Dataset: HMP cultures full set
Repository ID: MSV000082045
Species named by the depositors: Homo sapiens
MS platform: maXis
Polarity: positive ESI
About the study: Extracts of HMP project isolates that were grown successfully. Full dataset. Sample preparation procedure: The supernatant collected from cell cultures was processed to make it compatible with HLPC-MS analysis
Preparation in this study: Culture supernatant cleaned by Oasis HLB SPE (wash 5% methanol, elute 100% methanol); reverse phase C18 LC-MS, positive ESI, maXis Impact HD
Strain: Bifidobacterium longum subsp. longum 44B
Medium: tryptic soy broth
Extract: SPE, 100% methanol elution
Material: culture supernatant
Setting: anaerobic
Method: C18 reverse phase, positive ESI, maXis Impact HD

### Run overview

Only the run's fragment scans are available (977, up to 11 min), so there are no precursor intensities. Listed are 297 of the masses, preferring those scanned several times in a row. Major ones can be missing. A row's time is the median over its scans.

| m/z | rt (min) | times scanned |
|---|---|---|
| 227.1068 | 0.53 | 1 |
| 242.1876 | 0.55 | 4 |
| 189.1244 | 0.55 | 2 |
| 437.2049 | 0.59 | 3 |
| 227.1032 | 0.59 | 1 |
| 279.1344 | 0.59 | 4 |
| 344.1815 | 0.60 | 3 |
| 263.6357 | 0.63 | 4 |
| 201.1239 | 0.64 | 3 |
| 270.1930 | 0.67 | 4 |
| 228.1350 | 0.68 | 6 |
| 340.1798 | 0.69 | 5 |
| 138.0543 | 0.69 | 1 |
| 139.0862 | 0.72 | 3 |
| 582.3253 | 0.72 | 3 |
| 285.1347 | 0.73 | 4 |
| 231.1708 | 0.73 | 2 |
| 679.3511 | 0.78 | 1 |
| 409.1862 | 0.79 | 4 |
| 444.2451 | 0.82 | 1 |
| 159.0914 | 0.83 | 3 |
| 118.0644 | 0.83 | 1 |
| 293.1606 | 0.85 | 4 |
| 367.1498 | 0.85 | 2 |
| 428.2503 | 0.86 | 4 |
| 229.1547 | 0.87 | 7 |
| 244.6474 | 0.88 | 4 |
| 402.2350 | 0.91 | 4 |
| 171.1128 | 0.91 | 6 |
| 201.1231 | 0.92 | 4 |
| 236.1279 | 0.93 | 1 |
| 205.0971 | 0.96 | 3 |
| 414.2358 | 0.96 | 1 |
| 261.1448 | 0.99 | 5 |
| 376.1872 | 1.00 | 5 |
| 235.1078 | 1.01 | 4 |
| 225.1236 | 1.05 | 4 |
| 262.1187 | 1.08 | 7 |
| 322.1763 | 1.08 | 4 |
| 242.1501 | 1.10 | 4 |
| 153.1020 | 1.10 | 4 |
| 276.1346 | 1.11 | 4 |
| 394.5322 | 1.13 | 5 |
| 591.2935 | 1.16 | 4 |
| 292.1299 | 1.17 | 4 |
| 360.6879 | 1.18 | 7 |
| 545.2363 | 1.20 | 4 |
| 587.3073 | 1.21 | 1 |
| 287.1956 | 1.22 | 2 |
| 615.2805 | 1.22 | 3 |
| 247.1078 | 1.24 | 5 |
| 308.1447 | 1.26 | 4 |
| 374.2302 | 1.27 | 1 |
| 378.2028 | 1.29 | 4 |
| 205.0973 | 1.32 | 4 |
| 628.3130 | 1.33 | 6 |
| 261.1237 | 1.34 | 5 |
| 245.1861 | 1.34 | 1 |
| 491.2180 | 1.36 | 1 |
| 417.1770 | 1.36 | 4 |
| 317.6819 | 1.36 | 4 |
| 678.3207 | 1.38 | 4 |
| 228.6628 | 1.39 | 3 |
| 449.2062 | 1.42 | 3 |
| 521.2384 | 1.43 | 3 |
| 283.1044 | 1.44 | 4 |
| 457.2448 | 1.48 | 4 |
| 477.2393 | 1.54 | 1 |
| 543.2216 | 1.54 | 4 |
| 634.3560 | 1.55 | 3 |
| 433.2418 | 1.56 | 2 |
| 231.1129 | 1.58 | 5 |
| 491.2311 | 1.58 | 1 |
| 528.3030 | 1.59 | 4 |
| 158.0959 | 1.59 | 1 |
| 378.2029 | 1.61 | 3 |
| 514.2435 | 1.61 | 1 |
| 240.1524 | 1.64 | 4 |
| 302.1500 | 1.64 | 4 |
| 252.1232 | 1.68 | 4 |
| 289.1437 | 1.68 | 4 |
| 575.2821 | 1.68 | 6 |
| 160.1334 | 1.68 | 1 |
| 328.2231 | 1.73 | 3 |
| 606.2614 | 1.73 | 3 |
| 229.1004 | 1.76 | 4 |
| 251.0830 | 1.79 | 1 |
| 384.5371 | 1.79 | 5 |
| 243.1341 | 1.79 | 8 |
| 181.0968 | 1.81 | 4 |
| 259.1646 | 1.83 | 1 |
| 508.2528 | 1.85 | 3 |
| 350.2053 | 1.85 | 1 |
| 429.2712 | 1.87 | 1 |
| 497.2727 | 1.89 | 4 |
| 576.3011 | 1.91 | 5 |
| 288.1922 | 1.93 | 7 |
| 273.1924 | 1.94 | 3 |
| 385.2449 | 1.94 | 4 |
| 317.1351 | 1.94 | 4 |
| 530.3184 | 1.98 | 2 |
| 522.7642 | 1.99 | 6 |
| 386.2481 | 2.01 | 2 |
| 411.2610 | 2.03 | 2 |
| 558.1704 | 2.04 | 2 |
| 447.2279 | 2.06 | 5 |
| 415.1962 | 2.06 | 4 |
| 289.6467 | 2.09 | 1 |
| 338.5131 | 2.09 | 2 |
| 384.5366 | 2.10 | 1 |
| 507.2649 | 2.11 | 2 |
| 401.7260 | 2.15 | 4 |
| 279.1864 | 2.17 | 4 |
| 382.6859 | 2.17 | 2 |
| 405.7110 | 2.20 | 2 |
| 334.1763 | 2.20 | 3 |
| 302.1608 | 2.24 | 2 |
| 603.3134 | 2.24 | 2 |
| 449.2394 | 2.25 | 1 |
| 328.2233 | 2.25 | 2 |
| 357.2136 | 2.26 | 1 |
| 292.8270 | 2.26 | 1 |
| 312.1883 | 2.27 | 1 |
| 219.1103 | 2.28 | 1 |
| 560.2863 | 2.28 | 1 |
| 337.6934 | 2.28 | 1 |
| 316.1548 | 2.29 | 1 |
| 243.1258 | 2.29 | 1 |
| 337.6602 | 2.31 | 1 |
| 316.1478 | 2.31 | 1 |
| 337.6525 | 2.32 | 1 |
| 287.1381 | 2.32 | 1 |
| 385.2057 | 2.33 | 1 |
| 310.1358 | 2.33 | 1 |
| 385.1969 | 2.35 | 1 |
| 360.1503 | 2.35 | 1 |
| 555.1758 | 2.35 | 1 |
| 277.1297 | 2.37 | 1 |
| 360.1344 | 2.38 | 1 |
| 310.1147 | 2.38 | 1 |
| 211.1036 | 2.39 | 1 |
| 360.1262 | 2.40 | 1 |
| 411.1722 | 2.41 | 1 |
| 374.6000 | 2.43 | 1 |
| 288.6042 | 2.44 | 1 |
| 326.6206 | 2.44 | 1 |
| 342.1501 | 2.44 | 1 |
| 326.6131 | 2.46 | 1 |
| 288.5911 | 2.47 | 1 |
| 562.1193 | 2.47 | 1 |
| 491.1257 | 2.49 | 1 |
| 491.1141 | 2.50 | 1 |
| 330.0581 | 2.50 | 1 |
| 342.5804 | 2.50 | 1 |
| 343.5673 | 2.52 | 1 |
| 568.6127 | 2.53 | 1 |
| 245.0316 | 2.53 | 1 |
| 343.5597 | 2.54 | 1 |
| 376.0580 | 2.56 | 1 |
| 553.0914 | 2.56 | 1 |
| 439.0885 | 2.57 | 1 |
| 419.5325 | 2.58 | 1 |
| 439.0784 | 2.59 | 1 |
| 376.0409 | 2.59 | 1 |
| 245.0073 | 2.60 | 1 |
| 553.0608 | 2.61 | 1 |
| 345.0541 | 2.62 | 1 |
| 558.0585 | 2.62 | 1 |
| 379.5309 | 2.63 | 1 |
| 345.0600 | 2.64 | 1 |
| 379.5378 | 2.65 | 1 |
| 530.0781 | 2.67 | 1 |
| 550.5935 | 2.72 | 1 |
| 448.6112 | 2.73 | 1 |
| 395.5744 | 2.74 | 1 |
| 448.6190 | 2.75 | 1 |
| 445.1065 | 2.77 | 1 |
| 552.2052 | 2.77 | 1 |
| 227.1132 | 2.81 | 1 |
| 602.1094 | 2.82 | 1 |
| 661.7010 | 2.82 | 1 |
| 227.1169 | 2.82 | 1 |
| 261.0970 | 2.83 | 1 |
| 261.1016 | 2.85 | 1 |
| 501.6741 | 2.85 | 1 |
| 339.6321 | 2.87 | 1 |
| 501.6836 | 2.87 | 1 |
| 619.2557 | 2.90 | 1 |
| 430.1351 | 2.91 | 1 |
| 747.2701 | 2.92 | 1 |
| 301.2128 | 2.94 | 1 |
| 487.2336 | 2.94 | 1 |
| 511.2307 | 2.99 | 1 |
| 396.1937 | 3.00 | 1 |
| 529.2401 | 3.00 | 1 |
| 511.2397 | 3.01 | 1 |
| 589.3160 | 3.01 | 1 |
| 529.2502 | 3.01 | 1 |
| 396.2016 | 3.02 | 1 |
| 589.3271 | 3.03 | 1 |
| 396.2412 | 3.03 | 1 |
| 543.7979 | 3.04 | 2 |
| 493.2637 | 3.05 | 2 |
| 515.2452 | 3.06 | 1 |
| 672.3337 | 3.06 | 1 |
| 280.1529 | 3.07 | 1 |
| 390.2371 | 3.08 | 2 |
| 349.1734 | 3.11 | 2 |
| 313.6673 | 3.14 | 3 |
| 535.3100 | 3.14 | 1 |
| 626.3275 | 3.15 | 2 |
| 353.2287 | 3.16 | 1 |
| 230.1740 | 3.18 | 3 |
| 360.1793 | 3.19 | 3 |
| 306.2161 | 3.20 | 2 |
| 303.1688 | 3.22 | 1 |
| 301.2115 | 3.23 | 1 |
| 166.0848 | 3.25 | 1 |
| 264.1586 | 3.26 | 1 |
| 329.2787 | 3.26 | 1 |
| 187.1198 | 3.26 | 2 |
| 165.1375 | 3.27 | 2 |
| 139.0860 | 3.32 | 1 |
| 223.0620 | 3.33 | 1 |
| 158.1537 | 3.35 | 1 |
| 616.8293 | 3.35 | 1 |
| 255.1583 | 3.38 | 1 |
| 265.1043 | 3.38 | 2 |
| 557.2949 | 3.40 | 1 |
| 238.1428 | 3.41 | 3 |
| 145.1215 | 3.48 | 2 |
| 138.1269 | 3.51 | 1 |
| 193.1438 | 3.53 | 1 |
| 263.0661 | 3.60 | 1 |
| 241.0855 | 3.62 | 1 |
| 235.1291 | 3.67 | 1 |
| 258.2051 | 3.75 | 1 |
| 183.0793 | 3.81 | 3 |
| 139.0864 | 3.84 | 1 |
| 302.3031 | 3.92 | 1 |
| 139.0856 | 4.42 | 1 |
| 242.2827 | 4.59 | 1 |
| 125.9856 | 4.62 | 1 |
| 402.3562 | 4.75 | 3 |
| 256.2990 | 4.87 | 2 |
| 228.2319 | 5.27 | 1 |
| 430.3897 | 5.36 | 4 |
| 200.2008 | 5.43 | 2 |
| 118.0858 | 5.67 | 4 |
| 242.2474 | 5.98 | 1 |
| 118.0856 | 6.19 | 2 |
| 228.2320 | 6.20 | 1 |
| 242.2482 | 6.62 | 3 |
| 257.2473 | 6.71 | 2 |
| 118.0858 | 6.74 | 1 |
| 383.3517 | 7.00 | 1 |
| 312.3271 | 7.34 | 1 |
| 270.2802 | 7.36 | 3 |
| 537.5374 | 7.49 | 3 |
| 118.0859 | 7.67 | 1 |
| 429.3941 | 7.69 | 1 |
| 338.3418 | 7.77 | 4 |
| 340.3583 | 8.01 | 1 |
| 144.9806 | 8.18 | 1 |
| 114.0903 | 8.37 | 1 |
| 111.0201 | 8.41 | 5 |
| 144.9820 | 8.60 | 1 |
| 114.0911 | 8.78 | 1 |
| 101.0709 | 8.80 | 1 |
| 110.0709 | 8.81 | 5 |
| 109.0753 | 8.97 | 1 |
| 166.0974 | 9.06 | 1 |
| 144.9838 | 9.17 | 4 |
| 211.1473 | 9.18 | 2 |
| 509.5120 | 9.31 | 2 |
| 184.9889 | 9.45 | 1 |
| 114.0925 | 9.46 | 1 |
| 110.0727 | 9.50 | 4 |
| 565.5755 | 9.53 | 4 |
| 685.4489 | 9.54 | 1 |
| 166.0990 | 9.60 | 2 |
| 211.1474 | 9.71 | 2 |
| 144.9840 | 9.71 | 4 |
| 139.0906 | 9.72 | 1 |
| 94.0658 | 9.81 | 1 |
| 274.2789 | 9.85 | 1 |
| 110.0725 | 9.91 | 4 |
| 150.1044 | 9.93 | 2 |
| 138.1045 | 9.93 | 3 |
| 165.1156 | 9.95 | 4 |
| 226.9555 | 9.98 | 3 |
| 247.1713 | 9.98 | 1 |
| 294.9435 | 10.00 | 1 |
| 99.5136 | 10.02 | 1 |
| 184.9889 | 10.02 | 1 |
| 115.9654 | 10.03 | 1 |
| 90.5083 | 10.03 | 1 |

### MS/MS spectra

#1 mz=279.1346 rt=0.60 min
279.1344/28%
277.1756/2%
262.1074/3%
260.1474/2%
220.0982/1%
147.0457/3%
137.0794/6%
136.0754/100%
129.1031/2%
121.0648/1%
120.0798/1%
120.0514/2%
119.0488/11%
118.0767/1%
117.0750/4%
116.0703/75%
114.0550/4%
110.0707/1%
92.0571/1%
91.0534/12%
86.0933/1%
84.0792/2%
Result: Level 2: tyrosyl-proline | C14H18N2O4 | [M+H]+ | NC(Cc1ccc(O)cc1)C(=O)N1CCCC1C(=O)O Stereochemistry is not determined. Belongs to Carboxylic acids and derivatives.
Peaks:
- 91.0534 C7H7+ benzyl/tropylium
- 114.0550 C5H8NO2+ (*N1CCCC1C(=O)O)
- 116.0703 C5H10NO2+ (*N1CCCC1C(=O)O)
- 119.0488 C8H7O+ loss of C6H12N2O3
- 120.0798 C8H10N+ phenylalanine immonium
- 121.0648 C8H9O+ loss of C6H10N2O3
- 136.0754 C8H10NO+ tyrosine immonium
- 262.1074 C14H16NO4+ loss of NH3
- 279.1344 precursor

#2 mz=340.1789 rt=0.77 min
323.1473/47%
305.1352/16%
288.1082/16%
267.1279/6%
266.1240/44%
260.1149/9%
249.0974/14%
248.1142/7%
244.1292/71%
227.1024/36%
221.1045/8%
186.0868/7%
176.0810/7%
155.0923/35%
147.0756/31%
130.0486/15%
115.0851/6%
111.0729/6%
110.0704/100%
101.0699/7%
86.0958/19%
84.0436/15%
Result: Tentatively Alogliptin, Cn1c(=O)cc(N2CCCC(N)C2)n(Cc2ccccc2C#N)c1=O or a related isomer (C18H21N5O2, [M+H]+). This scan alone may not settle the call.
Peaks:
- 84.0436 C4H6NO+
- 86.0958 C5H12N+
- 101.0699 C4H9N2O+
- 110.0704 C5H8N3+
- 155.0923 C6H11N4O+ loss of C12H11NO
- 176.0810 C9H10N3O+ loss of C9H12N2O
- 248.1142 C11H14N5O2+ loss of C7H8
- 260.1149 C12H14N5O2+ loss of C6H8
- 323.1473 C18H19N4O2+ loss of NH3
Chance of each structure for C18H21N5O2 [M+H]+:
- 0.33 Alogliptin, Cn1c(=O)cc(N2CCCC(N)C2)n(Cc2ccccc2C#N)c1=O
- 0.67 other

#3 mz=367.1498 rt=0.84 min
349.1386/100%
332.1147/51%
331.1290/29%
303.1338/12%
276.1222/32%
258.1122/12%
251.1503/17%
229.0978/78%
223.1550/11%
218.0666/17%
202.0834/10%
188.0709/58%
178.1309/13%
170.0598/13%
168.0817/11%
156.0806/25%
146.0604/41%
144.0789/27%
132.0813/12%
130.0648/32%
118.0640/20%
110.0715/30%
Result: [M+H]+ of C17H22N2O7; probably 1-beta-D-Glucopyranosyl-L-tryptophan, NC(Cc1cn(C2OC(CO)C(O)C(O)C2O)c2ccccc12)C(=O)O or a near isomer.
Peaks:
- 118.0640 C8H8N+
- 130.0648 C9H8N+
- 132.0813 C9H10N+
- 146.0604 C9H8NO+
- 156.0806 C11H10N+
- 170.0598 C11H8NO+ loss of C6H15NO6
- 188.0709 C11H10NO2+ loss of C6H13NO5
- 218.0666 C8H12NO6+ loss of C9H11NO
- 223.1550 C13H21NO2+•
- 229.0978 C13H13N2O2+ loss of C4H10O5
- 251.1503 C14H21NO3+•
- 258.1122 C15H16NO3+ loss of C2H7NO4
- 276.1222 C15H18NO4+ loss of C2H5NO3
- 303.1338 C16H19N2O4+ loss of CH2O2 + H2O
- 331.1290 C17H19N2O5+ loss of 2 H2O
- 349.1386 C17H21N2O6+ loss of H2O

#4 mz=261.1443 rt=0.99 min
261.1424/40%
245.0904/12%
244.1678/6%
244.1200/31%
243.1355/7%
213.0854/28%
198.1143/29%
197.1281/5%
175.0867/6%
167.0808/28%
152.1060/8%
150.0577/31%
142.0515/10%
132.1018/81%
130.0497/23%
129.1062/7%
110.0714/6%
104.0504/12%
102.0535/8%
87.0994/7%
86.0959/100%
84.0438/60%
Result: Level 3: C11H20N2O5 | [M+H]+ | gamma-Glutamylleucine or isomer | CC(C)CC(NC(=O)CCC(N)C(=O)O)C(=O)O. Class: Carboxylic acids and derivatives.
Peaks:
- 84.0438 C4H6NO+ loss of C7H15NO4
- 86.0959 C5H12N+ loss of C6H9NO5
- 102.0535 C4H8NO2+ loss of C7H13NO3
- 130.0497 C5H8NO3+ loss of C6H13NO2
- 132.1018 C6H14NO2+ loss of C5H7NO3
- 152.1060 C9H14NO+ loss of C2H7NO4
- 261.1424 precursor

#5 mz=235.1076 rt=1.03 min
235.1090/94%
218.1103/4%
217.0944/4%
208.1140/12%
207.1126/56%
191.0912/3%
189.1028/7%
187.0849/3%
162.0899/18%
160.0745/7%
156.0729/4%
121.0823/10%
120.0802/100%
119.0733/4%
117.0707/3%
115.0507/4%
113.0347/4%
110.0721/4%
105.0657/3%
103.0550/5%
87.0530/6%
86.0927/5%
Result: [M+H]+ of C12H14N2O3; probably CYCLO(-PHE-SER), O=C1NC(Cc2ccccc2)C(=O)NC1CO or a near isomer. Likely class: Carboxylic acids and derivatives.
Peaks:
- 103.0550 C8H7+ loss of C4H8N2O3
- 115.0507 C4H7N2O2+ loss of C8H8O
- 120.0802 C8H10N+ loss of C4H5NO3
- 160.0745 C10H10NO+ loss of C2H5NO2
- 162.0899 C10H12NO+ loss of C2H3NO2
- 189.1028 C11H13N2O+ loss of CH2O2
- 207.1126 C11H15N2O2+ loss of CO
- 235.1090 precursor

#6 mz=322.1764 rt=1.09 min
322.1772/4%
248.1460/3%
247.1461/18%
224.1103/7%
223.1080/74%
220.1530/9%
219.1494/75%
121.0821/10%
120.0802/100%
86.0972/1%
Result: [M+H]+ of C16H23N3O4; probably Val-Phe-Gly, CC(C)C(N)C(=O)NC(Cc1ccccc1)C(=O)NCC(=O)O or a near isomer. Likely class: Polypeptides.
Peaks:
- 120.0802 C8H10N+
- 219.1494 C13H19N2O+ loss of C3H5NO3
- 223.1080 C11H15N2O3+ loss of C5H9NO
- 322.1772 precursor

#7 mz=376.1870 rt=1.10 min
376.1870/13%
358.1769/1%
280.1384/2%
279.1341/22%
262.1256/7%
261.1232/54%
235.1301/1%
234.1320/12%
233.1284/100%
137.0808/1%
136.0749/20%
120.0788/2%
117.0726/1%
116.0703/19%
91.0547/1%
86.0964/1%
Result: [M+H]+ of C19H25N3O5; probably Pro-Tyr-Pro, O=C(NC(Cc1ccc(O)cc1)C(=O)N1CCCC1C(=O)O)C1CCCN1 or a near isomer.
Peaks:
- 116.0703 C5H10NO2+
- 136.0749 C8H10NO+
- 233.1284 C13H17N2O2+ loss of C6H9NO3
- 261.1232 C14H17N2O3+ loss of C5H9NO2
- 279.1341 C14H19N2O4+ loss of C5H7NO
- 376.1870 precursor

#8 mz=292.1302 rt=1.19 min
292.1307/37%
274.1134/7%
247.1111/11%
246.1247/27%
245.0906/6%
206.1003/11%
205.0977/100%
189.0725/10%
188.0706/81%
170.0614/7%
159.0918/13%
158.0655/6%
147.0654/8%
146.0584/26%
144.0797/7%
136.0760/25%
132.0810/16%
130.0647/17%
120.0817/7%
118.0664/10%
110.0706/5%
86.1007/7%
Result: [M+H]+ of C14H17N3O4; probably NC(CO)C(=O)NC(Cc1c[nH]c2ccccc12)C(=O)O or a near isomer. Likely class: Carboxylic acids and derivatives.
Peaks:
- 110.0706 C5H8N3+ loss of C9H10O4
- 130.0647 C9H8N+ loss of C5H10N2O4
- 132.0810 C9H10N+ loss of C5H8N2O4
- 136.0760 C8H10NO+ loss of C6H8N2O3
- 144.0797 C10H10N+ loss of C4H8N2O4
- 146.0584 C9H8NO+ loss of C5H10N2O3
- 147.0654 C6H11O4+ loss of C8H7N3
- 159.0918 C10H11N2+ loss of C4H7NO4
- 188.0706 C11H10NO2+ loss of C3H8N2O2
- 205.0977 C11H13N2O2+ loss of C3H5NO2
- 245.0906 C13H13N2O3+ loss of CH5NO
- 246.1247 C13H16N3O2+ loss of CH2O2
- 292.1307 precursor

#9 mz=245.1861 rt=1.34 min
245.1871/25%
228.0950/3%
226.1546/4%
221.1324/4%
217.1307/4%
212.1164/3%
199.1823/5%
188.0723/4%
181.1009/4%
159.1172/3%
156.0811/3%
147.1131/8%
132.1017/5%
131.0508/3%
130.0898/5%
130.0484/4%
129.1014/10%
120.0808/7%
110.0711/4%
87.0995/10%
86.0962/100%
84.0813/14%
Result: [M+H]+ of C12H24N2O3; probably H-Ile-Leu-OH, CCC(C)C(N)C(=O)NC(CC(C)C)C(=O)O or a near isomer. Likely class: Carboxylic acids and derivatives.
Peaks:
- 84.0813 C5H10N+ loss of C7H15NO3
- 86.0962 C5H12N+ loss of C7H13NO3
- 120.0808 C8H10N+
- 129.1014 C6H13N2O+ loss of C6H12O2
- 130.0484 C5H8NO3+ loss of C7H17N
- 132.1017 C6H14NO2+ loss of C6H11NO
- 147.1131 C6H15N2O2+ loss of C6H10O
- 245.1871 precursor

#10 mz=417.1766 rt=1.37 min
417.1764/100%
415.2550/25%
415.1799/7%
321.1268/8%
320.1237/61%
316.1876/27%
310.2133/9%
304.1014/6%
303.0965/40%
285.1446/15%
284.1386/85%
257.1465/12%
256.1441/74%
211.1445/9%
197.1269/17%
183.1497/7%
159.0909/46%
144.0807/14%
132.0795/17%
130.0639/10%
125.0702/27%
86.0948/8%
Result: [M+H]+ of C20H24N4O6; probably O=C(O)CC(NC(=O)C(Cc1c[nH]c2ccccc12)NC(=O)C1CCCN1)C(=O)O or a near isomer.
Peaks:
- 125.0702 C6H9N2O+
- 130.0639 C9H8N+
- 132.0795 C9H10N+
- 144.0807 C10H10N+
- 159.0909 C10H11N2+
- 183.1497 C10H19N2O+
- 197.1269 C10H17N2O2+
- 211.1445 C11H19N2O2+
- 256.1441 C15H18N3O+ loss of C5H7NO5
- 284.1386 C16H18N3O2+ loss of C4H7NO4
- 303.0965 C15H15N2O5+ loss of C5H10N2O
- 316.1876 C17H24N4O2+•
- 320.1237 C15H18N3O5+ loss of C5H7NO
- 417.1764 precursor

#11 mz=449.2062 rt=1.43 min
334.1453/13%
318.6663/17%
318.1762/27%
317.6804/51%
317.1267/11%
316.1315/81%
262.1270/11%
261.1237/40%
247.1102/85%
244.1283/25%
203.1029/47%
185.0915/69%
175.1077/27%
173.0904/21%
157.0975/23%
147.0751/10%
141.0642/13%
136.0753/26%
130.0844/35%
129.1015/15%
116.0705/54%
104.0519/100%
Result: [M+H]+ of C18H32N4O7S; probably CSCCC(NC(=O)C(NC(=O)C(N)C(C)O)C(C)O)C(=O)N1CCCC1C(=O)O or a near isomer. Likely class: Carboxylic acids and derivatives.
Peaks:
- 104.0519 C4H10NS+
- 116.0705 C5H10NO2+
- 129.1015 C6H13N2O+
- 136.0753 C8H10NO+
- 141.0642 C6H9N2O2+
- 147.0751 C5H11N2O3+
- 157.0975 C7H13N2O2+
- 173.0904 C7H13N2O3+
- 175.1077 C7H15N2O3+
- 185.0915 C8H13N2O3+
- 203.1029 C8H15N2O4+
- 244.1283 C10H18N3O4+
- 247.1102 C10H19N2O3S+
- 316.1315 C13H22N3O4S+ loss of C5H11NO3
- 317.1267 C12H21N4O4S+ loss of C6H12O3

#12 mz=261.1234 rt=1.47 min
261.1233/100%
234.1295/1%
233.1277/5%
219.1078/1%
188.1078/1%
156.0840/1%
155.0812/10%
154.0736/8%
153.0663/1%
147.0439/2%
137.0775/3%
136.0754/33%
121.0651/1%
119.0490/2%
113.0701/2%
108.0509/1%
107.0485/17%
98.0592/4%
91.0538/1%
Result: C14H16N2O3, seen as [M+H]+. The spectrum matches cyclo(tyrosyl-prolyl), O=C1C(Cc2ccc(O)cc2)N=C(O)C2CCCN12 (MSI level 2). Compound class: Organic acids and derivatives / Carboxylic acids and derivatives.
Peaks:
- 91.0538 C7H7+ benzyl/tropylium
- 98.0592 C5H8NO+ loss of C9H9NO2
- 107.0485 C7H7O+ hydroxybenzyl
- 113.0701 C5H9N2O+ loss of C9H8O2
- 119.0490 C8H7O+ loss of C6H10N2O2
- 136.0754 C8H10NO+ tyrosine immonium
- 147.0439 C9H7O2+ loss of C5H10N2O
- 153.0663 C7H9N2O2+ (*C1N=C(O)C2CCCN2C1=O)
- 154.0736 C7H10N2O2+•
- 155.0812 C7H11N2O2+ (*C1N=C(O)C2CCCN2C1=O)
- 188.1078 C12H14NO+ loss of C2H3NO2
- 233.1277 C13H17N2O2+ loss of CO
- 261.1233 precursor

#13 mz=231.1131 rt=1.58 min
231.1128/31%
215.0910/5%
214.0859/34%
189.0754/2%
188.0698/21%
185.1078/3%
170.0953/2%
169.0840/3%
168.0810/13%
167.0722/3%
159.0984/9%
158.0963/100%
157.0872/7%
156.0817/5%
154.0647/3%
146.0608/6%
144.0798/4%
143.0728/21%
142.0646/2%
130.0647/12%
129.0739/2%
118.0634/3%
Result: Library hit: Tetrahydroharman-3-carboxylic acid; C13H14N2O2; [M+H]+; c1ccc2c3c([nH]c2c1)C(C)NC(C(=O)O)C3. Class: Alkaloids and derivatives > Harmala alkaloids.
Peaks:
- 130.0647 C9H8N+ indolylmethyl (quinolinium)
- 142.0646 C10H8N+ loss of C3H7NO2
- 143.0728 C10H9N+•
- 144.0798 C10H10N+ loss of C3H5NO2
- 146.0608 C9H8NO+ loss of C4H7NO
- 154.0647 C11H8N+ loss of C2H7NO2
- 158.0963 C11H12N+ loss of C2H3NO2
- 168.0810 C12H10N+ loss of CH5NO2
- 170.0953 C12H12N+ loss of CH3NO2
- 185.1078 C12H13N2+ loss of CH2O2
- 188.0698 C11H10NO2+ loss of C2H5N
- 214.0859 C13H12NO2+ loss of NH3
- 231.1128 precursor

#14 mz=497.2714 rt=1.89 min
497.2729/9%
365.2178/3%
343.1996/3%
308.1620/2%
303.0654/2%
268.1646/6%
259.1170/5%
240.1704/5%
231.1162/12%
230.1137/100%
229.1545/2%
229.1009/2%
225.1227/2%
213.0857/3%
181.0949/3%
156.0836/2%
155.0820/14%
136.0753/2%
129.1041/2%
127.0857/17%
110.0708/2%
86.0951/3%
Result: Tentatively CCC(C)C(NC(=O)C1CCCN1C(=O)CN)C(=O)N1CCCC1C(=O)NC(CC(N)=O)C(=O)O or a related isomer (C22H36N6O7, [M+H]+). Likely class: Polypeptides.
Peaks:
- 127.0857 C6H11N2O+
- 155.0820 C7H11N2O2+
- 230.1137 C9H16N3O4+
- 240.1704 C12H22N3O2+
- 268.1646 C13H22N3O3+
- 497.2729 precursor

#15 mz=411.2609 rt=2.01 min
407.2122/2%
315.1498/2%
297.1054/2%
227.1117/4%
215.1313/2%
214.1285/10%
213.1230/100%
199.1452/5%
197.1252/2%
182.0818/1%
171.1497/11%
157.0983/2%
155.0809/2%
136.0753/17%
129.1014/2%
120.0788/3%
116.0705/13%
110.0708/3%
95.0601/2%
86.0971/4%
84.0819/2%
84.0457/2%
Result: [M+H]+ of C20H34N4O5; probably CC(C)C(N)C(=O)NC(C(=O)N1CCCC1C(=O)N1CCCC1C(=O)O)C(C)C or a near isomer. Likely class: Polypeptides.
Peaks:
- 86.0971 C5H12N+
- 116.0705 C5H10NO2+
- 136.0753 C8H10NO+
- 171.1497 C9H19N2O+
- 213.1230 C10H17N2O3+ loss of C10H18N2O2

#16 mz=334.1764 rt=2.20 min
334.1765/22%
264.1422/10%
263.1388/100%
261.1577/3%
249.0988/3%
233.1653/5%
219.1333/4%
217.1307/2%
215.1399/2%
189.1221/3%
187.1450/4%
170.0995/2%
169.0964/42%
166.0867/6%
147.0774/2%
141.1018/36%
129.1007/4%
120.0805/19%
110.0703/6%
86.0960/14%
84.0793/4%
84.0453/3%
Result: [M+H]+ of C17H23N3O4; probably Ala-Pro-Phe, CC(N)C(=O)N1CCCC1C(=O)NC(Cc1ccccc1)C(=O)O or a near isomer. Likely class: Polypeptides.
Peaks:
- 86.0960 C5H12N+
- 110.0703 C5H8N3+
- 120.0805 C8H10N+
- 129.1007 C6H13N2O+
- 141.1018 C7H13N2O+ loss of C10H11NO3
- 166.0867 C9H12NO2+ loss of C8H12N2O2
- 169.0964 C8H13N2O2+ loss of C9H11NO2
- 187.1450 C9H19N2O2+ loss of C8H5NO2
- 219.1333 C9H19N2O4+ loss of C8H5N
- 233.1653 C14H21N2O+ loss of C3H3NO3
- 263.1388 C14H19N2O3+ loss of C3H5NO
- 334.1765 precursor

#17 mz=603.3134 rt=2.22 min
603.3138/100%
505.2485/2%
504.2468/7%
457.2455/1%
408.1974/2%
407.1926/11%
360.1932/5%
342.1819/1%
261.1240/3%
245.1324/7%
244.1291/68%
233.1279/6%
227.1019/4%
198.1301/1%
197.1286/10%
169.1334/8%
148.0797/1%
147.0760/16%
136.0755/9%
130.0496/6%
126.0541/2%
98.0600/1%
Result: [M+H]+ of C29H42N6O8; probably CC(C)C(N)C(=O)N1CCCC1C(=O)NC(Cc1ccc(O)cc1)C(=O)N1CCCC1C(=O)NC(CCC(N)=O)C(=O)O or a near isomer. Likely class: Polypeptides.
Peaks:
- 130.0496 C5H8NO3+
- 136.0755 C8H10NO+
- 147.0760 C5H11N2O3+
- 169.1334 C9H17N2O+
- 197.1286 C10H17N2O2+
- 233.1279 C13H17N2O2+
- 244.1291 C10H18N3O4+
- 603.3138 precursor

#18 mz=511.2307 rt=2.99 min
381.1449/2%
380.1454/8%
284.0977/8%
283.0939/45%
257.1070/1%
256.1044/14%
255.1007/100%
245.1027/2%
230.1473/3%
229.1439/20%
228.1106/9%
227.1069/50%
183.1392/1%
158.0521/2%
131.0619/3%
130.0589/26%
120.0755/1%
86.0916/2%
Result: Tentatively cyclo(L-Phe-D-Pro), O=C1NC(Cc2ccccc2)C(=O)N2CCCC12 or a related isomer (C14H16N2O2, [2M+Na]+). This ion alone may not settle the call.
Peaks:
- 227.1069 C15H15O2+
- 255.1007 C16H15O3+

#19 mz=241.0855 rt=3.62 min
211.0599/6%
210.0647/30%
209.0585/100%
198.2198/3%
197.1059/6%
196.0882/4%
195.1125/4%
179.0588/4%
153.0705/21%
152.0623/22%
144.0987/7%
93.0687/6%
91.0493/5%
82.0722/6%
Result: Likely Methyl 2-benzoylbenzoate, COC(=O)c1ccccc1C(=O)c1ccccc1 (C15H12O3, [M+H]+). Likely class: Benzene and substituted derivatives.
Peaks:
- 93.0687 C7H9+ loss of C8H4O3
- 152.0623 C12H8+•
- 153.0705 C12H9+ loss of C3H4O3
- 209.0585 C14H9O2+ loss of CH4O
Chance of each structure for C15H12O3 [M+H]+:
- 0.76 Methyl 2-benzoylbenzoate, COC(=O)c1ccccc1C(=O)c1ccccc1
- 0.24 other

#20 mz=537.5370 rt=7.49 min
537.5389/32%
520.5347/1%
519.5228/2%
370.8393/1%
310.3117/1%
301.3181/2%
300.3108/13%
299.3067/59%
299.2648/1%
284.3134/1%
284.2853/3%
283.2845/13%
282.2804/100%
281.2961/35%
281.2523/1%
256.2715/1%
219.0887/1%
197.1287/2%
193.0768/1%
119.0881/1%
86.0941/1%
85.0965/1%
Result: Tentatively N-[2-(hexadecanoylamino)ethyl]hexadecanamide, CCCCCCCCCCCCCCCC(=O)NCCNC(=O)CCCCCCCCCCCCCCC or a related isomer (C34H68N2O2, [M+H]+). Likely class: Fatty Acyls.
Peaks:
- 281.2961 C18H37N2+
- 282.2804 C18H36NO+
- 299.3067 C18H39N2O+
- 537.5389 precursor

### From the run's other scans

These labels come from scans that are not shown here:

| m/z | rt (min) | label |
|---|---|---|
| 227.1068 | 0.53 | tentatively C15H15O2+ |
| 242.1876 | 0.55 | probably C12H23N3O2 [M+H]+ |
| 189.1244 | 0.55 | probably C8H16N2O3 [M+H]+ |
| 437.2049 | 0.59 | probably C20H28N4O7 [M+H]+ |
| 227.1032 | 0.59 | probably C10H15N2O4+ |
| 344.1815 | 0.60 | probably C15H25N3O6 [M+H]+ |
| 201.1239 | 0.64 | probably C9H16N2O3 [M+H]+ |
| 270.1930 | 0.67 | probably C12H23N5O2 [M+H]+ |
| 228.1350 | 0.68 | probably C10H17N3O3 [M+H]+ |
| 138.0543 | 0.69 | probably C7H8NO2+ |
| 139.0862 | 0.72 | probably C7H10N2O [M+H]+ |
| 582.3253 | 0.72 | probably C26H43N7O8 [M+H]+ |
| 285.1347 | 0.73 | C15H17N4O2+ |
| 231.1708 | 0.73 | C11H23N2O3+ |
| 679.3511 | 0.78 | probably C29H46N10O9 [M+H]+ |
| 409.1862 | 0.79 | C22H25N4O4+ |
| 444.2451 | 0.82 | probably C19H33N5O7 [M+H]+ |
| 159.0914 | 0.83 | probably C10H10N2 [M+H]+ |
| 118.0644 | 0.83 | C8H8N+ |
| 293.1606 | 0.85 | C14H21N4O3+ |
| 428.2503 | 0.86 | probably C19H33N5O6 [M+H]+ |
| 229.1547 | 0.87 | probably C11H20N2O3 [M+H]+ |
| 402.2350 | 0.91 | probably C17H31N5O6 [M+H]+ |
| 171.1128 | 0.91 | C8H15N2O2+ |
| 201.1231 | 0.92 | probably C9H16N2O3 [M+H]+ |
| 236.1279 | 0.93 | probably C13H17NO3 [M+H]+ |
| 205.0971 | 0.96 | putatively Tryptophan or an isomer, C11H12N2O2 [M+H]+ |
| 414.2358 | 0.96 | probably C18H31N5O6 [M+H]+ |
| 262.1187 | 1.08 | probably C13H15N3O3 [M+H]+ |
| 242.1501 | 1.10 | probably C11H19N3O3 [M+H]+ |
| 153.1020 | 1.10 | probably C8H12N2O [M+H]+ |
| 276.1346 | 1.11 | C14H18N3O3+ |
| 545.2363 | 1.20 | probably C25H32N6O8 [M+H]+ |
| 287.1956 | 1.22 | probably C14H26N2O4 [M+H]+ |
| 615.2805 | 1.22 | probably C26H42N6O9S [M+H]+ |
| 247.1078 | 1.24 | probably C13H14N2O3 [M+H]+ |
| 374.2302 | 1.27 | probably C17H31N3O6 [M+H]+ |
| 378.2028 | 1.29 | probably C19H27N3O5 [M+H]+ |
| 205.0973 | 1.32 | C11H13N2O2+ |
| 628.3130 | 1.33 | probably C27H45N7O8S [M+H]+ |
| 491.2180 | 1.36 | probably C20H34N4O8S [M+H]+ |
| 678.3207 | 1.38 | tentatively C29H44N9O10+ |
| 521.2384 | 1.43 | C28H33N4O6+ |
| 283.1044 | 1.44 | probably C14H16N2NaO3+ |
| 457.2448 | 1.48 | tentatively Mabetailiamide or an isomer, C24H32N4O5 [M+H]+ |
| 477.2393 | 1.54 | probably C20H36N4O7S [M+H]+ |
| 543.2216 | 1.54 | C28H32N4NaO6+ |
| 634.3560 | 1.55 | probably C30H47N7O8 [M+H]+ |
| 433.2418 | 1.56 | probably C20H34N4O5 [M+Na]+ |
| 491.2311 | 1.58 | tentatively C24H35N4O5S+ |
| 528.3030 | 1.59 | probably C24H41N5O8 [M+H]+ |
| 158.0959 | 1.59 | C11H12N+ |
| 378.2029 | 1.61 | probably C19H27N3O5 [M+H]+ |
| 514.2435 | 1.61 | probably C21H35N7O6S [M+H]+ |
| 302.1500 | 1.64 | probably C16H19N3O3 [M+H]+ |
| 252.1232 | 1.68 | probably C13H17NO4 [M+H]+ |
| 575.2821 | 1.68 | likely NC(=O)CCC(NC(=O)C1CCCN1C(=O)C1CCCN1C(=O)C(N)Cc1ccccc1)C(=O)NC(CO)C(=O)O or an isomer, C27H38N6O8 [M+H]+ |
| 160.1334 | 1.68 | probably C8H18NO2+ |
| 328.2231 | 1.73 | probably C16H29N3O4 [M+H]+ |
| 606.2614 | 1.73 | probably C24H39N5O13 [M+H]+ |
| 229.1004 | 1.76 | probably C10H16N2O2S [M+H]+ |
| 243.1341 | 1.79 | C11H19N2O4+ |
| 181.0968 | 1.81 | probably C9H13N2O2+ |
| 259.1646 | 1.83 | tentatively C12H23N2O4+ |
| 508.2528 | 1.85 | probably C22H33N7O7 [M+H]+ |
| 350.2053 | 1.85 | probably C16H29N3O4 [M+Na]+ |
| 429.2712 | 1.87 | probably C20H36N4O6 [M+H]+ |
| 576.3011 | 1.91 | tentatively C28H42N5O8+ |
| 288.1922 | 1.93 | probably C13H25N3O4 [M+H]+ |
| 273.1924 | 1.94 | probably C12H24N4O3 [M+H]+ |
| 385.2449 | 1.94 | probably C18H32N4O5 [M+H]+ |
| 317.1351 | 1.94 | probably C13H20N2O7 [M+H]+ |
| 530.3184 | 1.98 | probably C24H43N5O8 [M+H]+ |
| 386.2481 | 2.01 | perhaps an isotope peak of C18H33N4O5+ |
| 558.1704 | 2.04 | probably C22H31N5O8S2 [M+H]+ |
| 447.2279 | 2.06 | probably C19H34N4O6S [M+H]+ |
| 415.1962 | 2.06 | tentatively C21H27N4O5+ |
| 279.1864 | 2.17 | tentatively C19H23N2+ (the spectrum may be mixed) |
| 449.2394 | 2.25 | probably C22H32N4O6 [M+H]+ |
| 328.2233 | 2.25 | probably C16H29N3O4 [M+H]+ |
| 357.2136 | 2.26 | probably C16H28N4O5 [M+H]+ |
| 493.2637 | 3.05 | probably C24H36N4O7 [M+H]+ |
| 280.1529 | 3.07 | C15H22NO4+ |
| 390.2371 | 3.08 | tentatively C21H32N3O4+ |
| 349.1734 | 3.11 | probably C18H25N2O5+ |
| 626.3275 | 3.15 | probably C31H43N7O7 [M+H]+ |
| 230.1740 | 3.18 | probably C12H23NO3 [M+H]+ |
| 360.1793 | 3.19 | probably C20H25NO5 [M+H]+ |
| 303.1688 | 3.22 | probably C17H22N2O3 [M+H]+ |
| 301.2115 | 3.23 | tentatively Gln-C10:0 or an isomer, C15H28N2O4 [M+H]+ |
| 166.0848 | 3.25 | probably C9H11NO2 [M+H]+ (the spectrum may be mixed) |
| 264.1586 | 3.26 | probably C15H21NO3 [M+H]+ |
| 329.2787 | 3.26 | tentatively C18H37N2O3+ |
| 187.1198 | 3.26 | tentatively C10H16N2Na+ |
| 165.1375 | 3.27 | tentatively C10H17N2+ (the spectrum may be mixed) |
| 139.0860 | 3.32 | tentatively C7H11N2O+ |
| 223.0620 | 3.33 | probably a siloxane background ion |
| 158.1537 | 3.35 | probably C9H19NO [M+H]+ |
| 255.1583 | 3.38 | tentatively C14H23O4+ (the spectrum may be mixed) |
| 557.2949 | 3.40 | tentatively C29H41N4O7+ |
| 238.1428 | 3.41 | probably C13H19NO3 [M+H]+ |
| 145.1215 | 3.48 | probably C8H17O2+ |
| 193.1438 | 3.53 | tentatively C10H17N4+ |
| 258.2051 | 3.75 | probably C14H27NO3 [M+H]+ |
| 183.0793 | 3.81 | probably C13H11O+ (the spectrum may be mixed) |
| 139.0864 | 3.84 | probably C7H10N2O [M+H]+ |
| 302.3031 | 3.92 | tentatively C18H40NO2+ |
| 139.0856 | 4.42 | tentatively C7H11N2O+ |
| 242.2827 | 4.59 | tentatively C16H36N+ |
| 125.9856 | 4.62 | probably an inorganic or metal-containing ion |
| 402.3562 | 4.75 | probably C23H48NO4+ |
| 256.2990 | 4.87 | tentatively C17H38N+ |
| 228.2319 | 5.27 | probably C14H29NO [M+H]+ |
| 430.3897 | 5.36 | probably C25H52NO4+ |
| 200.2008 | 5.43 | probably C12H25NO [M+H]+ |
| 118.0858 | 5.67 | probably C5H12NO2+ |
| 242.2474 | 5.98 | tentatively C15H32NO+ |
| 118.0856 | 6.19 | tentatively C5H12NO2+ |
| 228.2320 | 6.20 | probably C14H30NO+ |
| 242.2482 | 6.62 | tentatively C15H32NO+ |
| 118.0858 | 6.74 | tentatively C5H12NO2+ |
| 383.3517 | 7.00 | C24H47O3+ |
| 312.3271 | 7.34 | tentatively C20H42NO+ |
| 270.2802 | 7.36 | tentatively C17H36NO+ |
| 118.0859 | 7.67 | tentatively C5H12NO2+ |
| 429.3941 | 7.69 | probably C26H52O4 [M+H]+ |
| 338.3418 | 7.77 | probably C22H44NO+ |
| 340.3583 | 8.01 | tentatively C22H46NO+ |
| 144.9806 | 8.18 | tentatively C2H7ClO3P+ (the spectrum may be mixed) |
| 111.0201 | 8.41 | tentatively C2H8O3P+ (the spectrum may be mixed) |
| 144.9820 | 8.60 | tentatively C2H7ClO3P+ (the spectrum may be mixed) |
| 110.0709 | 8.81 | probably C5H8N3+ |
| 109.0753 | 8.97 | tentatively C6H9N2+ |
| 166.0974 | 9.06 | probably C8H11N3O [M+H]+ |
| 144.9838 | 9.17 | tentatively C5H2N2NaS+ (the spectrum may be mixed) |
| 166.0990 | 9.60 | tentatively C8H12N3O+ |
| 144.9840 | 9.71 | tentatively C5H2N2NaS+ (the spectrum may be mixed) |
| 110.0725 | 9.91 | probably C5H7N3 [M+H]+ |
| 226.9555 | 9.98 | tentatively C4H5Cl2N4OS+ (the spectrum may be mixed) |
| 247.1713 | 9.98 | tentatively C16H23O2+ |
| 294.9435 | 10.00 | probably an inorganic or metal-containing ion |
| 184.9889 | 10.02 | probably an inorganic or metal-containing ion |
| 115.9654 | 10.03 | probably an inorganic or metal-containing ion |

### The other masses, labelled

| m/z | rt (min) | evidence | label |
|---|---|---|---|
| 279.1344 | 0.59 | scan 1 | putatively tyrosyl-proline, C14H18N2O4 [M+H]+ |
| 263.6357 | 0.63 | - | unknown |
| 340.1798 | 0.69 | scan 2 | tentatively Alogliptin or an isomer, C18H21N5O2 [M+H]+ |
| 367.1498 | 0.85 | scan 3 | likely 1-beta-D-Glucopyranosyl-L-tryptophan or an isomer, C17H22N2O7 [M+H]+ |
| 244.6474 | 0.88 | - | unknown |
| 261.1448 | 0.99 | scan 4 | tentatively gamma-Glutamylleucine or an isomer, C11H20N2O5 [M+H]+ |
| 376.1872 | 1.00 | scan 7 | likely Pro-Tyr-Pro or an isomer, C19H25N3O5 [M+H]+ |
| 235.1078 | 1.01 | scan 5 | likely CYCLO(-PHE-SER) or an isomer, C12H14N2O3 [M+H]+ |
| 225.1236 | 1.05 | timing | probably [M+H-NH3]+ of the molecule that gives 242.1501 (C11H19N3O3) |
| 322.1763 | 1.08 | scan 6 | likely Val-Phe-Gly or an isomer, C16H23N3O4 [M+H]+ |
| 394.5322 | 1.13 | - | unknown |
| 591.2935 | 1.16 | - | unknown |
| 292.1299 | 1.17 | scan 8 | likely NC(CO)C(=O)NC(Cc1c[nH]c2ccccc12)C(=O)O or an isomer, C14H17N3O4 [M+H]+ |
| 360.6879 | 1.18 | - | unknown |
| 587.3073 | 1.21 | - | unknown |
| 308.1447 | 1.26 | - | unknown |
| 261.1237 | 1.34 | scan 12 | putatively cyclo(tyrosyl-prolyl), C14H16N2O3 [M+H]+ |
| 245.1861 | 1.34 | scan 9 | likely H-Ile-Leu-OH or an isomer, C12H24N2O3 [M+H]+ |
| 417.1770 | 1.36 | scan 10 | likely O=C(O)CC(NC(=O)C(Cc1c[nH]c2ccccc12)NC(=O)C1CCCN1)C(=O)O or an isomer, C20H24N4O6 [M+H]+ |
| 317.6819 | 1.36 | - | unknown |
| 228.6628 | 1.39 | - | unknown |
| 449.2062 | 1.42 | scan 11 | likely CSCCC(NC(=O)C(NC(=O)C(N)C(C)O)C(C)O)C(=O)N1CCCC1C(=O)O or an isomer, C18H32N4O7S [M+H]+ |
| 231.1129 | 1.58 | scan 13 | putatively Tetrahydroharman-3-carboxylic acid, C13H14N2O2 [M+H]+ |
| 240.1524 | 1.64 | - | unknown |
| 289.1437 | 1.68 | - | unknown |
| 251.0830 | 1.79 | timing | probably [M+Na]+ of the molecule that gives 229.1004 (C10H16N2O2S) |
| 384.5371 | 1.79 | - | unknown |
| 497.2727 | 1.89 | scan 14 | tentatively CCC(C)C(NC(=O)C1CCCN1C(=O)CN)C(=O)N1CCCC1C(=O)NC(CC(N)=O)C(=O)O or an isomer, C22H36N6O7 [M+H]+ |
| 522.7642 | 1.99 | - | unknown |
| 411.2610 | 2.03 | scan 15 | likely CC(C)C(N)C(=O)NC(C(=O)N1CCCC1C(=O)N1CCCC1C(=O)O)C(C)C or an isomer, C20H34N4O5 [M+H]+ |
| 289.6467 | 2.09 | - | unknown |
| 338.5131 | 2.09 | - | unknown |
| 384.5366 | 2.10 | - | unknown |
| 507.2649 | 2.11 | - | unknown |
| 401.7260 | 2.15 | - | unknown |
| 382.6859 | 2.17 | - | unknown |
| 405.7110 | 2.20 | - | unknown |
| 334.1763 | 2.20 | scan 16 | likely Ala-Pro-Phe or an isomer, C17H23N3O4 [M+H]+ |
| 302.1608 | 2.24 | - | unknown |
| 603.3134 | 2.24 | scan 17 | likely CC(C)C(N)C(=O)N1CCCC1C(=O)NC(Cc1ccc(O)cc1)C(=O)N1CCCC1C(=O)NC(CCC(N)=O)C(=O)O or an isomer, C29H42N6O8 [M+H]+ |
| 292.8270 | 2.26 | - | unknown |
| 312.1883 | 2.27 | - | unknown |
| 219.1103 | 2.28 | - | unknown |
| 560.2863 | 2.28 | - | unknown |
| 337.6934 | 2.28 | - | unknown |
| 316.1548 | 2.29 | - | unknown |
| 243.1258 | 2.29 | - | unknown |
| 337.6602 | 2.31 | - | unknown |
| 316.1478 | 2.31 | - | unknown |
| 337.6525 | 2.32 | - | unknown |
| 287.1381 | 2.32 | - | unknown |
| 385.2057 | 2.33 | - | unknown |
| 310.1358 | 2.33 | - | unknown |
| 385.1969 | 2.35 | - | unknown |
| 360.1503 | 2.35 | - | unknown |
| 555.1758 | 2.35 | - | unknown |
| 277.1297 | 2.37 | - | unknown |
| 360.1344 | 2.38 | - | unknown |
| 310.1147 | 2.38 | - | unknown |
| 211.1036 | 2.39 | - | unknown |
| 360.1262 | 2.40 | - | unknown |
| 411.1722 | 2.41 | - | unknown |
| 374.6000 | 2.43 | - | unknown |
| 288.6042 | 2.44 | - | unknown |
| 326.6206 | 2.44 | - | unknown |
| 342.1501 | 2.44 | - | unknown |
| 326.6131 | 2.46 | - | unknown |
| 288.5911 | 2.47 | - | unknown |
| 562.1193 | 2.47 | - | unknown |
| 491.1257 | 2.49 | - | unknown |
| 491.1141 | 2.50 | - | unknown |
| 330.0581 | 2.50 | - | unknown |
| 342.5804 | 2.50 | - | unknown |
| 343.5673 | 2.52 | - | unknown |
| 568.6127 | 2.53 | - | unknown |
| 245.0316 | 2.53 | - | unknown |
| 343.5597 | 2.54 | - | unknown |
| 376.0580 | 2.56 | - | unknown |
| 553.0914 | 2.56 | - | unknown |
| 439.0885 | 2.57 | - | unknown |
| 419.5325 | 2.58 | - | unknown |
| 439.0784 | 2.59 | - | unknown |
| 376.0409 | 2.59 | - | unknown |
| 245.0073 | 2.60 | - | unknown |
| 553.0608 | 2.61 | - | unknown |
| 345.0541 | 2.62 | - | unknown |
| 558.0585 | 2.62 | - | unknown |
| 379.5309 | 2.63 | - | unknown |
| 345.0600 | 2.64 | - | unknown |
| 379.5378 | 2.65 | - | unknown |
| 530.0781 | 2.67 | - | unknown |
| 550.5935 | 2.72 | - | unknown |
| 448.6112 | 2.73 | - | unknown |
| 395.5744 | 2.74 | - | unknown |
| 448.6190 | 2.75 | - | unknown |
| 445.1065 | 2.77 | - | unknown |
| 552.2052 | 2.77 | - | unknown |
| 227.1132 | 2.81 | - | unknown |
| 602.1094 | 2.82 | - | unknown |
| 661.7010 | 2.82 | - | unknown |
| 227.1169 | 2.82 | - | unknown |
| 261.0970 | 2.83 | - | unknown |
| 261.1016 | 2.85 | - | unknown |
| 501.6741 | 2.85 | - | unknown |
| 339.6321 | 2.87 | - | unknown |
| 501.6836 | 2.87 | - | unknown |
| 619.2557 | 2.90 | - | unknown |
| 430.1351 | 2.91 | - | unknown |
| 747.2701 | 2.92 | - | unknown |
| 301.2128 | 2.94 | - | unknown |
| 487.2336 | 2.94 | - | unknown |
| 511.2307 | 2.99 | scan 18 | tentatively cyclo(L-Phe-D-Pro) or an isomer, C14H16N2O2 [2M+Na]+ |
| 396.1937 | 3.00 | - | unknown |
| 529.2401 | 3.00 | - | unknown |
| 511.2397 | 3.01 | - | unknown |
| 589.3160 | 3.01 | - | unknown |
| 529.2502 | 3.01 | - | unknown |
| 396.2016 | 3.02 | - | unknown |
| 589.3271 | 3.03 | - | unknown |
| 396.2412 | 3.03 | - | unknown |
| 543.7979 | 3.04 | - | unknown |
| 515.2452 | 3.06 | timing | probably [M+Na]+ of the molecule that gives 493.2637 (C24H36N4O7) |
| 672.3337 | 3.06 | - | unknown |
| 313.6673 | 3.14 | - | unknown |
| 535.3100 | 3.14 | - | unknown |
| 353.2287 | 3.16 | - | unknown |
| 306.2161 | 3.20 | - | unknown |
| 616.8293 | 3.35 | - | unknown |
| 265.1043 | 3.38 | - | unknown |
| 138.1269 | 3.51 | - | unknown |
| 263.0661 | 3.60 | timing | probably [M+Na]+ of the molecule that gives 241.0855 (likely Methyl 2-benzoylbenzoate), usually a lab contaminant |
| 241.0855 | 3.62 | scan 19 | likely Methyl 2-benzoylbenzoate, C15H12O3 [M+H]+, usually a lab contaminant |
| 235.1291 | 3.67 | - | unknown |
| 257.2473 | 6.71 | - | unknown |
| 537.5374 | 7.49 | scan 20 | tentatively N-[2-(hexadecanoylamino)ethyl]hexadecanamide or an isomer, C34H68N2O2 [M+H]+, usually a lab contaminant |
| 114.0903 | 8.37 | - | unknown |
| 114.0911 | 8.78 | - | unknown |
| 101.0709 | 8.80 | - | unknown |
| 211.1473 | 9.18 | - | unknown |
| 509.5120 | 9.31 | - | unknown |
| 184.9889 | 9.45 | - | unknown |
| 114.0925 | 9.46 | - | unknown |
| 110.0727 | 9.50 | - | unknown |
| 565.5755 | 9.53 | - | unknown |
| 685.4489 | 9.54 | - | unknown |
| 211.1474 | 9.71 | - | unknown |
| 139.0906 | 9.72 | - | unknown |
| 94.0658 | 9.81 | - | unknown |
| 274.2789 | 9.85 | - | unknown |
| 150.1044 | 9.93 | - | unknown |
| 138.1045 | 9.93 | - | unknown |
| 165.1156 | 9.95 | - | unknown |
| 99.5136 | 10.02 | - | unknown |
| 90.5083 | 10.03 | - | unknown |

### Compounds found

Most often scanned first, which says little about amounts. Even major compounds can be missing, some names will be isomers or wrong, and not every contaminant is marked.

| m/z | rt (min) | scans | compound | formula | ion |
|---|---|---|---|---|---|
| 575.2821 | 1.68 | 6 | likely NC(=O)CCC(NC(=O)C1CCCN1C(=O)C1CCCN1C(=O)C(N)Cc1ccccc1)C(=O)NC(CO)C(=O)O or an isomer | C27H38N6O8 | [M+H]+ |
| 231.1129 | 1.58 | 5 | putatively Tetrahydroharman-3-carboxylic acid | C13H14N2O2 | [M+H]+ |
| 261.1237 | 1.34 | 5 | putatively cyclo(tyrosyl-prolyl) | C14H16N2O3 | [M+H]+ |
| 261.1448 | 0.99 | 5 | tentatively gamma-Glutamylleucine or an isomer | C11H20N2O5 | [M+H]+ |
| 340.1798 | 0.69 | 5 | tentatively Alogliptin or an isomer | C18H21N5O2 | [M+H]+ |
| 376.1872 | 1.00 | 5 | likely Pro-Tyr-Pro or an isomer | C19H25N3O5 | [M+H]+ |
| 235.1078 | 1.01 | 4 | likely CYCLO(-PHE-SER) or an isomer | C12H14N2O3 | [M+H]+ |
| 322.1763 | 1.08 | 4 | likely Val-Phe-Gly or an isomer | C16H23N3O4 | [M+H]+ |
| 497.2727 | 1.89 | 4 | tentatively CCC(C)C(NC(=O)C1CCCN1C(=O)CN)C(=O)N1CCCC1C(=O)NC(CC(N)=O)C(=O)O or an isomer | C22H36N6O7 | [M+H]+ |
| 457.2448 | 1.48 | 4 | tentatively Mabetailiamide or an isomer | C24H32N4O5 | [M+H]+ |
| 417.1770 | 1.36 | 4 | likely O=C(O)CC(NC(=O)C(Cc1c[nH]c2ccccc12)NC(=O)C1CCCN1)C(=O)O or an isomer | C20H24N4O6 | [M+H]+ |
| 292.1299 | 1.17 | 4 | likely NC(CO)C(=O)NC(Cc1c[nH]c2ccccc12)C(=O)O or an isomer | C14H17N3O4 | [M+H]+ |
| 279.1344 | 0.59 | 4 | putatively tyrosyl-proline | C14H18N2O4 | [M+H]+ |
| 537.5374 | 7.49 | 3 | tentatively N-[2-(hexadecanoylamino)ethyl]hexadecanamide or an isomer, usually a lab contaminant | C34H68N2O2 | [M+H]+ |
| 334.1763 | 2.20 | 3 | likely Ala-Pro-Phe or an isomer | C17H23N3O4 | [M+H]+ |
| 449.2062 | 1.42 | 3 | likely CSCCC(NC(=O)C(NC(=O)C(N)C(C)O)C(C)O)C(=O)N1CCCC1C(=O)O or an isomer | C18H32N4O7S | [M+H]+ |
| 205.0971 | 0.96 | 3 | putatively Tryptophan or an isomer | C11H12N2O2 | [M+H]+ |
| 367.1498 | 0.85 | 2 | likely 1-beta-D-Glucopyranosyl-L-tryptophan or an isomer | C17H22N2O7 | [M+H]+ |
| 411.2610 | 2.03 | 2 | likely CC(C)C(N)C(=O)NC(C(=O)N1CCCC1C(=O)N1CCCC1C(=O)O)C(C)C or an isomer | C20H34N4O5 | [M+H]+ |
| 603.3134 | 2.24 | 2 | likely CC(C)C(N)C(=O)N1CCCC1C(=O)NC(Cc1ccc(O)cc1)C(=O)N1CCCC1C(=O)NC(CCC(N)=O)C(=O)O or an isomer | C29H42N6O8 | [M+H]+ |
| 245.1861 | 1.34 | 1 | likely H-Ile-Leu-OH or an isomer | C12H24N2O3 | [M+H]+ |
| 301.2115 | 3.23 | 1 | tentatively Gln-C10:0 or an isomer | C15H28N2O4 | [M+H]+ |
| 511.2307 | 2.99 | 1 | tentatively cyclo(L-Phe-D-Pro) or an isomer | C14H16N2O2 | [2M+Na]+ |
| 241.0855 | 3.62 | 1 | likely Methyl 2-benzoylbenzoate, usually a lab contaminant | C15H12O3 | [M+H]+ |